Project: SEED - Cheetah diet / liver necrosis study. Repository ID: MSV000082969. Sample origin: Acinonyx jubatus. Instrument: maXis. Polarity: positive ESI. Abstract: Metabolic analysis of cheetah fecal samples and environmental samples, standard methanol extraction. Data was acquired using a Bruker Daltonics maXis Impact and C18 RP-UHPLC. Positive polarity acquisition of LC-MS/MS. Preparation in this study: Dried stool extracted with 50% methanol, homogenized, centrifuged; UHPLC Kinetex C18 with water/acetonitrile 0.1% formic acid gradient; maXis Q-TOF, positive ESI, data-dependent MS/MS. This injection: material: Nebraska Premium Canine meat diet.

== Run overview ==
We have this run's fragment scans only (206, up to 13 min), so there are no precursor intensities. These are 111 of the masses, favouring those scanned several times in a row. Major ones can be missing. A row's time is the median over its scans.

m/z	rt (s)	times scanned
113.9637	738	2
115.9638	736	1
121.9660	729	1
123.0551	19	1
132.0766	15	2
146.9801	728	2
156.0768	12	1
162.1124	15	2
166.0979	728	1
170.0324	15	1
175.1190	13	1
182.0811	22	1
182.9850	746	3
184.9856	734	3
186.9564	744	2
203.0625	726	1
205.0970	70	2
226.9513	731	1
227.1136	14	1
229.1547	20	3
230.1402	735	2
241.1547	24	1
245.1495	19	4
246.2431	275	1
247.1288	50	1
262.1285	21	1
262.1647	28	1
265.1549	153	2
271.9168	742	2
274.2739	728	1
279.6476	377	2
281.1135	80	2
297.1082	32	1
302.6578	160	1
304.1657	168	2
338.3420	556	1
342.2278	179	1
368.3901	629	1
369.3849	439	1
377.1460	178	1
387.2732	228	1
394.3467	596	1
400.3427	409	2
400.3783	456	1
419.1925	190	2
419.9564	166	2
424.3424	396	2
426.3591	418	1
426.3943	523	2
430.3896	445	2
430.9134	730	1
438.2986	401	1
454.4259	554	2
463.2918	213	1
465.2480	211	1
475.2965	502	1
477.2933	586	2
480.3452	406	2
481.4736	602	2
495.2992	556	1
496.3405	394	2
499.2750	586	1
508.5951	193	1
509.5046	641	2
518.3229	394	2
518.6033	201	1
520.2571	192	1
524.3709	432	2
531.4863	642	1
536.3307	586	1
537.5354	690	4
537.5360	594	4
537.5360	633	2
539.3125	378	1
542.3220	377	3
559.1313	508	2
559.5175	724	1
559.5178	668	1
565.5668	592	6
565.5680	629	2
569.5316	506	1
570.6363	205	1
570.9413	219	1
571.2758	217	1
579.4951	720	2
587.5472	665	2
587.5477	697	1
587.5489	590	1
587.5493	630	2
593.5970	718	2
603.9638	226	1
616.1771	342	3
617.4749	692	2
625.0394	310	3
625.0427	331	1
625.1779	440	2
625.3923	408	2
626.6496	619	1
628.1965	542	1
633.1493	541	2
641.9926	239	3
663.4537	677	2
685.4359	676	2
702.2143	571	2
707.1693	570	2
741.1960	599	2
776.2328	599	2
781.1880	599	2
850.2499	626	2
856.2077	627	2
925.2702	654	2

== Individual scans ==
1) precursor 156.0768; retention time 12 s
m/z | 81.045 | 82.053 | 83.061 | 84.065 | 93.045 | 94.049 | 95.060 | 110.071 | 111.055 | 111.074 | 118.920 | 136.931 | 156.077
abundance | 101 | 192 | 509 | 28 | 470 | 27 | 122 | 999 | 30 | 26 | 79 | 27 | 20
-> C6H9N3O2, seen as [M+H]+. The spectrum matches histidine, NC(Cc1cnc[nH]1)C(=O)O (MSI level 2).
Peak assignments:
m/z 156.077 C6H10N3O2+ (precursor)
m/z 111.055 C5H7N2O+
m/z 110.071 C5H8N3+ histidine immonium
m/z 95.060 C5H7N2+
m/z 93.045 C5H5N2+
m/z 83.061 C4H7N2+ from *Cc1cnc[nH]1
m/z 81.045 C4H5N2+ from *Cc1cnc[nH]1

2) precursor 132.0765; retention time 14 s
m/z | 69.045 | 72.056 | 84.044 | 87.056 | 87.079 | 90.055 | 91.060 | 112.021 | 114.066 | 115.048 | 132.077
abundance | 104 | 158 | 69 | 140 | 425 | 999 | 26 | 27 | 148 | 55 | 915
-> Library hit: Creatine; C4H9N3O2; [M+H]+; CN(CC(=O)O)C(=N)N.
Peak assignments:
m/z 132.077 C4H10N3O2+ (precursor)
m/z 114.066 C4H8N3O+
m/z 90.055 C3H8NO2+
m/z 87.056 C3H7N2O+
m/z 69.045 C3H5N2+

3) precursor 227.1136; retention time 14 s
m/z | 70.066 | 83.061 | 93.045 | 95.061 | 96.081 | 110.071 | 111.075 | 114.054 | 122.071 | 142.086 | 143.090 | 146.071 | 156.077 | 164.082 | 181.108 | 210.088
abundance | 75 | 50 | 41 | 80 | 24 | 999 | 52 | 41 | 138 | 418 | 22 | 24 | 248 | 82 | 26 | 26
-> Level 3: C9H14N4O3 | [M+H]+ | Carnosine or isomer | NCCC(O)=NC(Cc1cnc[nH]1)C(=O)O.
Peak assignments:
m/z 210.088 C9H12N3O3+
m/z 181.108 C8H13N4O+
m/z 164.082 C8H10N3O+
m/z 156.077 C6H10N3O2+
m/z 146.071 C8H8N3+
m/z 122.071 C6H8N3+
m/z 110.071 C5H8N3+
m/z 95.061 C5H7N2+
m/z 93.045 C5H5N2+
m/z 83.061 C4H7N2+

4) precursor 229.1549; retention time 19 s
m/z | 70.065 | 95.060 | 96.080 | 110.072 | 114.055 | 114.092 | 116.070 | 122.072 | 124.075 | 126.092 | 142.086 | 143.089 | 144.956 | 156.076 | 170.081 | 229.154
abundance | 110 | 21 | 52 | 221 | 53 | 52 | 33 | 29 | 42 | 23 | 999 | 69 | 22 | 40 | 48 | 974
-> Likely Tmap, CC(C(=O)N1CCCC1C(=O)[O-])[N+](C)(C)C (C11H21N2O3, [M]+). (p = 0.77).
Structure candidates for C11H20N2O3 [M]+, most likely first:
Tmap, CC(C(=O)N1CCCC1C(=O)[O-])[N+](C)(C)C: 0.77
other: 0.23
Peak assignments:
m/z 229.154 C11H21N2O3+ (precursor)
m/z 170.081 C8H12NO3+
m/z 142.086 C7H12NO2+
m/z 124.075 C7H10NO+
m/z 114.092 C6H12NO+
m/z 114.055 C5H8NO2+
m/z 96.080 C6H10N+
m/z 70.065 C4H8N+ pyrrolinium (proline/pyrrolidine immonium)

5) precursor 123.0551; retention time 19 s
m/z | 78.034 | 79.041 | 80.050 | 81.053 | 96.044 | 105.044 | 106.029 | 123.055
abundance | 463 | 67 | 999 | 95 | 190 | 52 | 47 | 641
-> [M+H]+ of C6H6N2O: Nicotinamide, NC(=O)c1cccnc1. (p = 0.91).
Structure candidates for C6H6N2O [M+H]+, most likely first:
Nicotinamide, NC(=O)c1cccnc1: 0.91
other: 0.09
Peak assignments:
m/z 123.055 C6H7N2O+ (precursor)
m/z 106.029 C6H4NO+
m/z 105.044 C6H5N2+
m/z 96.044 C5H6NO+
m/z 80.050 C5H6N+
m/z 78.034 C5H4N+

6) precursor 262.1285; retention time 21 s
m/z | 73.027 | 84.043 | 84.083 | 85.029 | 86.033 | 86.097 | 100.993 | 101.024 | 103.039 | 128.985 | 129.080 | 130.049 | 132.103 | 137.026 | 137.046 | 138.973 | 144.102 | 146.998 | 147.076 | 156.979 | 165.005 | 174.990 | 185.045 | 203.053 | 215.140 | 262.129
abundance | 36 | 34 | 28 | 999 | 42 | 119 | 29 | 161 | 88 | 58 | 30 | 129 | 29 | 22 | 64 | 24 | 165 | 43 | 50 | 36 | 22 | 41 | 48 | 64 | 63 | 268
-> Lipid: CAR 4:1;O2 (C11H19NO6, [M+H]+). The places of the oxygens and of any double bond are not determined.
Peak assignments:
m/z 262.129 C11H20NO6+ (precursor)
m/z 185.045 C8H9O5+
m/z 144.102 C7H14NO2+
m/z 103.039 C4H7O3+
m/z 101.024 C4H5O3+
m/z 86.097 C5H12N+
m/z 85.029 C4H5O2+

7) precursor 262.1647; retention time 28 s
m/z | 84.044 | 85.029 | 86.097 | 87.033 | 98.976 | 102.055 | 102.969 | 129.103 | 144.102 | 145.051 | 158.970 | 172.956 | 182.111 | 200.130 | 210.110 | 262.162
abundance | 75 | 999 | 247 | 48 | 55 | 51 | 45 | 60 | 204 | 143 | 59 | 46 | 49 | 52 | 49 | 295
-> CAR 5:0;O, C12H23NO5, [M+H]+; acylcarnitine by its class-specific fragments.
Peak assignments:
m/z 262.162 C12H24NO5+ (precursor)
m/z 144.102 C7H14NO2+
m/z 102.055 C4H8NO2+
m/z 86.097 C5H12N+
m/z 85.029 C4H5O2+
m/z 84.044 C4H6NO+

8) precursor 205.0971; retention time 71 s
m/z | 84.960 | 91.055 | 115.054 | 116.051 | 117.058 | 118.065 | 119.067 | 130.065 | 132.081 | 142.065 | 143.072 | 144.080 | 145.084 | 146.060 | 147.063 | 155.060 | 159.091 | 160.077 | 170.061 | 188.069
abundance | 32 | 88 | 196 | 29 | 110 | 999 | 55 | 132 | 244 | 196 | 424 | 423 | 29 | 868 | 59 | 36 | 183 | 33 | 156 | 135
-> Tryptophan, C11H12N2O2, [M+H]+, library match (level 2). SMILES NC(Cc1c[nH]c2ccccc12)C(=O)O A positional isomer or stereoisomer could give the same spectrum.
Peak assignments:
m/z 170.061 C11H8NO+
m/z 159.091 C10H11N2+ tryptophan immonium
m/z 146.060 C9H8NO+
m/z 144.080 C10H10N+
m/z 143.072 C10H9N+•
m/z 142.065 C10H8N+
m/z 132.081 C9H10N+ from *Cc1c[nH]c2ccccc12
m/z 130.065 C9H8N+ indolylmethyl (quinolinium)
m/z 118.065 C8H8N+ from *c1c[nH]c2ccccc12
m/z 117.058 C8H7N+•
m/z 115.054 C9H7+
m/z 91.055 C7H7+

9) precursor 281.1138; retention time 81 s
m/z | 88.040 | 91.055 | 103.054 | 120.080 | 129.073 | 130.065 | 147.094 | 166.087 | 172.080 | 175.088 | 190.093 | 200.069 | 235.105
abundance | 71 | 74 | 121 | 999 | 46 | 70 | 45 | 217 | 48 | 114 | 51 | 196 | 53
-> Asp-Phe, C13H16N2O5, [M+H]+, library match (level 2). SMILES NC(CC(=O)O)C(O)=NC(Cc1ccccc1)C(=O)O.
Peak assignments:
m/z 200.069 C9H12O5+•
m/z 166.087 C9H12NO2+
m/z 130.065 C9H8N+
m/z 120.080 C8H10N+ phenylalanine immonium
m/z 103.054 C8H7+
m/z 91.055 C7H7+ benzyl/tropylium
m/z 88.040 C3H6NO2+

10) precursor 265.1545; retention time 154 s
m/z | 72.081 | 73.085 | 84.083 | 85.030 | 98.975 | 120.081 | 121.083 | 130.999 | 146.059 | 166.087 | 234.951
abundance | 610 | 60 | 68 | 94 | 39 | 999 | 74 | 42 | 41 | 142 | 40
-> Tentatively 2-(5-aminopentanoylamino)-3-phenylpropanoic acid, NCCCCC(=O)NC(Cc1ccccc1)C(=O)O (C14H20N2O3, [M+H]+). A better scan would help confirm this. (p = 0.69).
Structure candidates for C14H20N2O3 [M+H]+, most likely first:
2-(5-aminopentanoylamino)-3-phenylpropanoic acid, NCCCCC(=O)NC(Cc1ccccc1)C(=O)O: 0.69
other: 0.31
Peak assignments:
m/z 166.087 C9H12NO2+
m/z 146.059 C9H8NO+
m/z 120.081 C8H10N+
m/z 72.081 C4H10N+

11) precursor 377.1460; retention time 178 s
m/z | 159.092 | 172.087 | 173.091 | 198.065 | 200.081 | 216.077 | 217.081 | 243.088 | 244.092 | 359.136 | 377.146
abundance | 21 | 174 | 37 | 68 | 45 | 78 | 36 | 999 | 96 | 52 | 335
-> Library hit: Riboflavin; C17H20N4O6; [M+H]+; Cc1cc2nc3c(=O)[nH]c(=O)nc-3n(CC(O)C(O)C(O)CO)c2cc1C. Stereochemistry is not determined.
Peak assignments:
m/z 377.146 C17H21N4O6+ (precursor)
m/z 359.136 C17H19N4O5+
m/z 172.087 C10H10N3+

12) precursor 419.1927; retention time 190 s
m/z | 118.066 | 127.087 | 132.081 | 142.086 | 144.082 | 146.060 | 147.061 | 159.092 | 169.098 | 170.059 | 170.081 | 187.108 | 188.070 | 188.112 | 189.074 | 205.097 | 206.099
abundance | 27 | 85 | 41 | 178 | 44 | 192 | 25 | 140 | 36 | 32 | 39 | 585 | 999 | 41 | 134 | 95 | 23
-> Likely CC(C)C(NC(=O)C(N)CC(=O)O)C(=O)NC(Cc1c[nH]c2ccccc12)C(=O)O or a close isomer (C20H26N4O6, [M+H]+). (p = 0.77).
Peak assignments:
m/z 205.097 C11H13N2O2+
m/z 188.070 C11H10NO2+
m/z 187.108 C8H15N2O3+
m/z 159.092 C10H11N2+
m/z 146.060 C9H8NO+
m/z 144.082 C10H10N+
m/z 142.086 C7H12NO2+
m/z 132.081 C9H10N+
m/z 127.087 C6H11N2O+

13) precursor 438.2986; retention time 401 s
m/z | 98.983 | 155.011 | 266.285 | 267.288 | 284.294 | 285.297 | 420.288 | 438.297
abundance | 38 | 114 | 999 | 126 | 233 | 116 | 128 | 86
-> C21H44NO6P, [M+H]+: LPE O-16:1 or an isomer (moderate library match).
Peak assignments:
m/z 438.297 C21H45NO6P+ (precursor)
m/z 420.288 C21H43NO5P+
m/z 284.294 C18H38NO+
m/z 266.285 C18H36N+
m/z 155.011 C3H8O5P+

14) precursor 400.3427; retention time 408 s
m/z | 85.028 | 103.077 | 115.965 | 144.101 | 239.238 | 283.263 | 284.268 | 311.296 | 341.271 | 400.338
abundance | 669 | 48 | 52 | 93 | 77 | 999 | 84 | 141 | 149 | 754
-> [M+H]+ of CAR 16:0, C23H45NO4 (rule-based lipid annotation). Branching and the place of the chain on the backbone are not determined.
Peak assignments:
m/z 400.338 C23H46NO4+ (precursor)
m/z 283.263 C18H35O2+
m/z 239.238 C16H31O+
m/z 144.101 C7H14NO2+
m/z 85.028 C4H5O2+

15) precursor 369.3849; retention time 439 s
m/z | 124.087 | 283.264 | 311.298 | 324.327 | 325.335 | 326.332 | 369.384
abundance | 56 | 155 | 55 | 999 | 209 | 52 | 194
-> Likely Stearamidopropyl dimethylamine, CCCCCCCCCCCCCCCCCC(=O)NCCCN(C)C or a close isomer (C23H48N2O, [M+H]+). (p = 0.80).
Peak assignments:
m/z 369.384 C23H49N2O+ (precursor)
m/z 324.327 C21H42NO+

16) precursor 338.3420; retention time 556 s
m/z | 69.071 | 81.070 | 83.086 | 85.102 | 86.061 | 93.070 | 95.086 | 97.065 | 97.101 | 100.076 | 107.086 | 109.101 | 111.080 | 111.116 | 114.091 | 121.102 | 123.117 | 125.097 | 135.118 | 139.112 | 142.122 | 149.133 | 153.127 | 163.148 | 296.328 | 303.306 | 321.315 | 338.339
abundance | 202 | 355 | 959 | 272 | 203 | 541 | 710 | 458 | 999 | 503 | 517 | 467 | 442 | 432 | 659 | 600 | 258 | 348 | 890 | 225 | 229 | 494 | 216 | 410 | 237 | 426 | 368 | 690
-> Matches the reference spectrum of FA 22:1 amide: C22H43NO, ion [M+H]+.
Peak assignments:
m/z 338.339 C22H44NO+ (precursor)
m/z 321.315 C22H41O+
m/z 303.306 C22H39+
m/z 163.148 C12H19+
m/z 153.127 C10H17O+
m/z 149.133 C11H17+
m/z 142.122 C8H16NO+
m/z 139.112 C9H15O+
m/z 135.118 C10H15+
m/z 125.097 C8H13O+
m/z 123.117 C9H15+
m/z 121.102 C9H13+
m/z 114.091 C6H12NO+
m/z 111.116 C8H15+
m/z 111.080 C7H11O+
m/z 109.101 C8H13+
m/z 107.086 C8H11+
m/z 100.076 C5H10NO+
m/z 97.101 C7H13+
m/z 97.065 C6H9O+
m/z 95.086 C7H11+
m/z 93.070 C7H9+
m/z 85.102 C6H13+
m/z 83.086 C6H11+
m/z 81.070 C6H9+

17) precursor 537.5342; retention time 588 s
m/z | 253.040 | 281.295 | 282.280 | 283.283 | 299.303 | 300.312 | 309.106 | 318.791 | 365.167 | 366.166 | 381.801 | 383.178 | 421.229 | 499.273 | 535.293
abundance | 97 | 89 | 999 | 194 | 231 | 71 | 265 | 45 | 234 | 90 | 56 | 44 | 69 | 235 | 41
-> Likely N-[2-(hexadecanoylamino)ethyl]hexadecanamide, CCCCCCCCCCCCCCCC(=O)NCCNC(=O)CCCCCCCCCCCCCCC or a close isomer (C34H68N2O2, [M+H]+). Much of the strong signal is not assigned to this ion.

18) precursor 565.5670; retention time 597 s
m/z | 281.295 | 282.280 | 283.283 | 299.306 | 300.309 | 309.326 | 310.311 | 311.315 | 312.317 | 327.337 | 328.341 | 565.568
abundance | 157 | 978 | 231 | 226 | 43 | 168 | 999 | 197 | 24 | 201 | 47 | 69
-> Likely N-[2-(hexadecanoylamino)ethyl]octadecanamide, CCCCCCCCCCCCCCCCCC(=O)NCCNC(=O)CCCCCCCCCCCCCCC or a close isomer (C36H72N2O2, [M+H]+). (p = 0.73).
Peak assignments:
m/z 565.568 C36H73N2O2+ (precursor)
m/z 327.337 C20H43N2O+
m/z 310.311 C20H40NO+
m/z 309.326 C20H41N2+
m/z 299.306 C18H39N2O+
m/z 282.280 C18H36NO+
m/z 281.295 C18H37N2+

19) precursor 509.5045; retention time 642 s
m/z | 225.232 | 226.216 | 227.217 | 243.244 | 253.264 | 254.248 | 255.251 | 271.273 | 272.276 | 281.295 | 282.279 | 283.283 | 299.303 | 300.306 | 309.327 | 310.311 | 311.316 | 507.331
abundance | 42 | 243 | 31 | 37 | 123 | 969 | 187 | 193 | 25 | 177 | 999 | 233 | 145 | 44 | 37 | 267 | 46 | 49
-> Tentatively N-[2-(tetradecanoylamino)ethyl]hexadecanamide, CCCCCCCCCCCCCCCC(=O)NCCNC(=O)CCCCCCCCCCCCC or a related isomer (C32H64N2O2, [M+H]+). (p = 0.50).
Peak assignments:
m/z 310.311 C20H40NO+
m/z 282.279 C18H36NO+
m/z 281.295 C18H37N2+
m/z 271.273 C16H35N2O+
m/z 254.248 C16H32NO+
m/z 253.264 C16H33N2+
m/z 226.216 C14H28NO+
m/z 225.232 C14H29N2+

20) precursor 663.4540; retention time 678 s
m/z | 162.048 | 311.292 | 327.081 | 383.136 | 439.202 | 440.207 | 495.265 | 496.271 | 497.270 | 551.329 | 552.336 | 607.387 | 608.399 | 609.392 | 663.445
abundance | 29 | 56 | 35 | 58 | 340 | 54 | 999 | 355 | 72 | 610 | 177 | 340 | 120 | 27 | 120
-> Neutral formula C42H63O4P ([M+H]+); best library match Tris(2,4-di-tert-butylphenyl)phosphate, SMILES CC(C)(C)c1ccc(OP(=O)(Oc2ccc(C(C)(C)C)cc2C(C)(C)C)Oc2ccc(C(C)(C)C)cc2C(C)(C)C)c(C(C)(C)C)c1. Regioisomers cannot be ruled out by MS2.
Peak assignments:
m/z 608.399 C38H57O4P+•
m/z 551.329 C34H48O4P+
m/z 495.265 C30H40O4P+
m/z 439.202 C26H32O4P+

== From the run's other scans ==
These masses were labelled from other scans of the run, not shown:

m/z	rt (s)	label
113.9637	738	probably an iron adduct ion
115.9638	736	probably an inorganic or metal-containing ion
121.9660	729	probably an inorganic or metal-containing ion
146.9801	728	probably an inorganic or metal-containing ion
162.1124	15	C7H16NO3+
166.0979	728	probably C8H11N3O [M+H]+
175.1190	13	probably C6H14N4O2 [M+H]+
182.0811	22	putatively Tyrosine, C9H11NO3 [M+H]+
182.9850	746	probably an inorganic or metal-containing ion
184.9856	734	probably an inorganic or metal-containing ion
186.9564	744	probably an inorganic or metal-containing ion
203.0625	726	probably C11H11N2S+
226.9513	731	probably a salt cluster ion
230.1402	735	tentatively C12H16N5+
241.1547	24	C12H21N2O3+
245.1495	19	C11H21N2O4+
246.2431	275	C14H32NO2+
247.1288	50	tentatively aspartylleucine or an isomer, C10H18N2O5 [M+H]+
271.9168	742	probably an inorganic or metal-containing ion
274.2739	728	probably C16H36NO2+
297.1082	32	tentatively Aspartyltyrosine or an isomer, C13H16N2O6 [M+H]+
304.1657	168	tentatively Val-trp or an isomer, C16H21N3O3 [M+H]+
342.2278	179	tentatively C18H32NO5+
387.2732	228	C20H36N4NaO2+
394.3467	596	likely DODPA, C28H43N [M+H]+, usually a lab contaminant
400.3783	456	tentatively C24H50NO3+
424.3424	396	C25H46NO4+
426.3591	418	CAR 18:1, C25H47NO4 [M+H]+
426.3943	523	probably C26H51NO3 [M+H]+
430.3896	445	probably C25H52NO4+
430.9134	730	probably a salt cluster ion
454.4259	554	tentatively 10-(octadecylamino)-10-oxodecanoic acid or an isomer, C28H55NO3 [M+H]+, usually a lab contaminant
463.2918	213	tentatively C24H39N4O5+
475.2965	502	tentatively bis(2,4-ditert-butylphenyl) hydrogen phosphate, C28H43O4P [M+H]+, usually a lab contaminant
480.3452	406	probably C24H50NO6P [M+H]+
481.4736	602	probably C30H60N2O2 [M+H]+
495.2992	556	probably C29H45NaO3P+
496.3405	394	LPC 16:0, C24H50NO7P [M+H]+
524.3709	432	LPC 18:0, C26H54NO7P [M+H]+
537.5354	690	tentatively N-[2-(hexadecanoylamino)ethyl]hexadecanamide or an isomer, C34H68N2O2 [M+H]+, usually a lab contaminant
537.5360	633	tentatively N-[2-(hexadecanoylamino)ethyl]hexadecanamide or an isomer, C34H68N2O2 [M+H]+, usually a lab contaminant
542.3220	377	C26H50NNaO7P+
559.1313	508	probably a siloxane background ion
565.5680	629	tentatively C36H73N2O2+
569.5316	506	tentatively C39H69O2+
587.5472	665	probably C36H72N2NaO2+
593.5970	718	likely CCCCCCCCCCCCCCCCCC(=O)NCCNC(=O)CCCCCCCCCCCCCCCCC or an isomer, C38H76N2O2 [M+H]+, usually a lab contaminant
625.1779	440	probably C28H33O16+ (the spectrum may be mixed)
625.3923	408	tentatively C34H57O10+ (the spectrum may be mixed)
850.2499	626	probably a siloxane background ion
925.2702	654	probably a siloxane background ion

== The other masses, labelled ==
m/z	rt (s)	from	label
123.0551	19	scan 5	Nicotinamide, C6H6N2O [M+H]+
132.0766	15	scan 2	putatively Creatine, C4H9N3O2 [M+H]+
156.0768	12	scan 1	putatively histidine, C6H9N3O2 [M+H]+
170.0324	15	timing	probably [M+K]+ of the molecule that gives 132.0766 (putatively Creatine)
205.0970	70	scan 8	putatively Tryptophan, C11H12N2O2 [M+H]+
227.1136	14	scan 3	tentatively Carnosine or an isomer, C9H14N4O3 [M+H]+
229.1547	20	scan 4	likely Tmap, C11H21N2O3 [M]+
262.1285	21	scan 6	CAR 4:1;O2, C11H19NO6 [M+H]+
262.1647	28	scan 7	CAR 5:0;O, C12H23NO5 [M+H]+
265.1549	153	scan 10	tentatively 2-(5-aminopentanoylamino)-3-phenylpropanoic acid, C14H20N2O3 [M+H]+
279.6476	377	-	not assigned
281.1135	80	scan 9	putatively Asp-Phe, C13H16N2O5 [M+H]+
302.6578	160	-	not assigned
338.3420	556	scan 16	putatively FA 22:1 amide, C22H43NO [M+H]+, usually a lab contaminant
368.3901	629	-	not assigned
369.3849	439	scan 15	likely Stearamidopropyl dimethylamine or an isomer, C23H48N2O [M+H]+, usually a lab contaminant
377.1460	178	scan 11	putatively Riboflavin, C17H20N4O6 [M+H]+
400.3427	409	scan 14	CAR 16:0, C23H45NO4 [M+H]+
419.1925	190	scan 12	likely CC(C)C(NC(=O)C(N)CC(=O)O)C(=O)NC(Cc1c[nH]c2ccccc12)C(=O)O or an isomer, C20H26N4O6 [M+H]+
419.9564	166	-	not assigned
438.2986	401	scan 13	tentatively LPE O-16:1 or an isomer, C21H44NO6P [M+H]+
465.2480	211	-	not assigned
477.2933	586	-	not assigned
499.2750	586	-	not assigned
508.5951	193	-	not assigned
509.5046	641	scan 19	tentatively N-[2-(tetradecanoylamino)ethyl]hexadecanamide or an isomer, C32H64N2O2 [M+H]+, usually a lab contaminant
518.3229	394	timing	probably [M+Na]+ of the molecule that gives 496.3405 (LPC 16:0)
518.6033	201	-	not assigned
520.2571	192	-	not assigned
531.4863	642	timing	probably [M+Na]+ of the molecule that gives 509.5046 (C32H64N2O2), usually a lab contaminant
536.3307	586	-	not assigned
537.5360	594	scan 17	likely N-[2-(hexadecanoylamino)ethyl]hexadecanamide or an isomer, C34H68N2O2 [M+H]+ (the spectrum may be mixed), usually a lab contaminant
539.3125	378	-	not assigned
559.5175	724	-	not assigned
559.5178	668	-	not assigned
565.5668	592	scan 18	likely N-[2-(hexadecanoylamino)ethyl]octadecanamide or an isomer, C36H72N2O2 [M+H]+, usually a lab contaminant
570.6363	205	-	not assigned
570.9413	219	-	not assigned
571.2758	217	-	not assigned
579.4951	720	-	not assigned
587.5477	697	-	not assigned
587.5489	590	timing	probably [M+Na]+ of the molecule that gives 565.5668 (likely N-[2-(hexadecanoylamino)ethyl]octadecanamide or an isomer), usually a lab contaminant
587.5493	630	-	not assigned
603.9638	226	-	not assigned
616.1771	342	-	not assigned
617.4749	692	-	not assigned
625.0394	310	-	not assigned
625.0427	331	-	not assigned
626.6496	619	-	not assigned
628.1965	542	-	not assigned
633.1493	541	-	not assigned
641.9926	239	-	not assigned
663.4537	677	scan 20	putatively Tris(2,4-di-tert-butylphenyl)phosphate, C42H63O4P [M+H]+, usually a lab contaminant
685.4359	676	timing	probably [M+Na]+ of the molecule that gives 663.4537 (putatively Tris(2,4-di-tert-butylphenyl)phosphate), usually a lab contaminant
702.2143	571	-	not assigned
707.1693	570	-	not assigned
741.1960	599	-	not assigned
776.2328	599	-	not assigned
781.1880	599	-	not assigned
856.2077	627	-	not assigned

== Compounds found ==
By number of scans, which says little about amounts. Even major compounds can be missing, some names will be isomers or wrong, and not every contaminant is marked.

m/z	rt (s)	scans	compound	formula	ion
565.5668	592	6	likely N-[2-(hexadecanoylamino)ethyl]octadecanamide or an isomer, usually a lab contaminant	C36H72N2O2	[M+H]+
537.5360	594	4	likely N-[2-(hexadecanoylamino)ethyl]hexadecanamide or an isomer (the spectrum may be mixed), usually a lab contaminant	C34H68N2O2	[M+H]+
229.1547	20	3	likely Tmap	C11H21N2O3	[M]+
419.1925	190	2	likely CC(C)C(NC(=O)C(N)CC(=O)O)C(=O)NC(Cc1c[nH]c2ccccc12)C(=O)O or an isomer	C20H26N4O6	[M+H]+
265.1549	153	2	tentatively 2-(5-aminopentanoylamino)-3-phenylpropanoic acid	C14H20N2O3	[M+H]+
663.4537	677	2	putatively Tris(2,4-di-tert-butylphenyl)phosphate, usually a lab contaminant	C42H63O4P	[M+H]+
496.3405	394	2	LPC 16:0	C24H50NO7P	[M+H]+
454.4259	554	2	tentatively 10-(octadecylamino)-10-oxodecanoic acid or an isomer, usually a lab contaminant	C28H55NO3	[M+H]+
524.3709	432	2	LPC 18:0	C26H54NO7P	[M+H]+
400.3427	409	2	CAR 16:0	C23H45NO4	[M+H]+
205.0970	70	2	putatively Tryptophan	C11H12N2O2	[M+H]+
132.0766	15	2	putatively Creatine	C4H9N3O2	[M+H]+
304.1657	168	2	tentatively Val-trp or an isomer	C16H21N3O3	[M+H]+
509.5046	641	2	tentatively N-[2-(tetradecanoylamino)ethyl]hexadecanamide or an isomer, usually a lab contaminant	C32H64N2O2	[M+H]+
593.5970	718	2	likely CCCCCCCCCCCCCCCCCC(=O)NCCNC(=O)CCCCCCCCCCCCCCCCC or an isomer, usually a lab contaminant	C38H76N2O2	[M+H]+
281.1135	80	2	putatively Asp-Phe	C13H16N2O5	[M+H]+
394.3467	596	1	likely DODPA, usually a lab contaminant	C28H43N	[M+H]+
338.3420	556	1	putatively FA 22:1 amide, usually a lab contaminant	C22H43NO	[M+H]+
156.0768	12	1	putatively histidine	C6H9N3O2	[M+H]+
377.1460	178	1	putatively Riboflavin	C17H20N4O6	[M+H]+
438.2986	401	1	tentatively LPE O-16:1 or an isomer	C21H44NO6P	[M+H]+
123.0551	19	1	Nicotinamide	C6H6N2O	[M+H]+
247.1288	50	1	tentatively aspartylleucine or an isomer	C10H18N2O5	[M+H]+
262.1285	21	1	CAR 4:1;O2	C11H19NO6	[M+H]+
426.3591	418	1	CAR 18:1	C25H47NO4	[M+H]+
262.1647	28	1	CAR 5:0;O	C12H23NO5	[M+H]+
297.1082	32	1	tentatively Aspartyltyrosine or an isomer	C13H16N2O6	[M+H]+
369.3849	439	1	likely Stearamidopropyl dimethylamine or an isomer, usually a lab contaminant	C23H48N2O	[M+H]+
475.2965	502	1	tentatively bis(2,4-ditert-butylphenyl) hydrogen phosphate, usually a lab contaminant	C28H43O4P	[M+H]+
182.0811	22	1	putatively Tyrosine	C9H11NO3	[M+H]+
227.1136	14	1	tentatively Carnosine or an isomer	C9H14N4O3	[M+H]+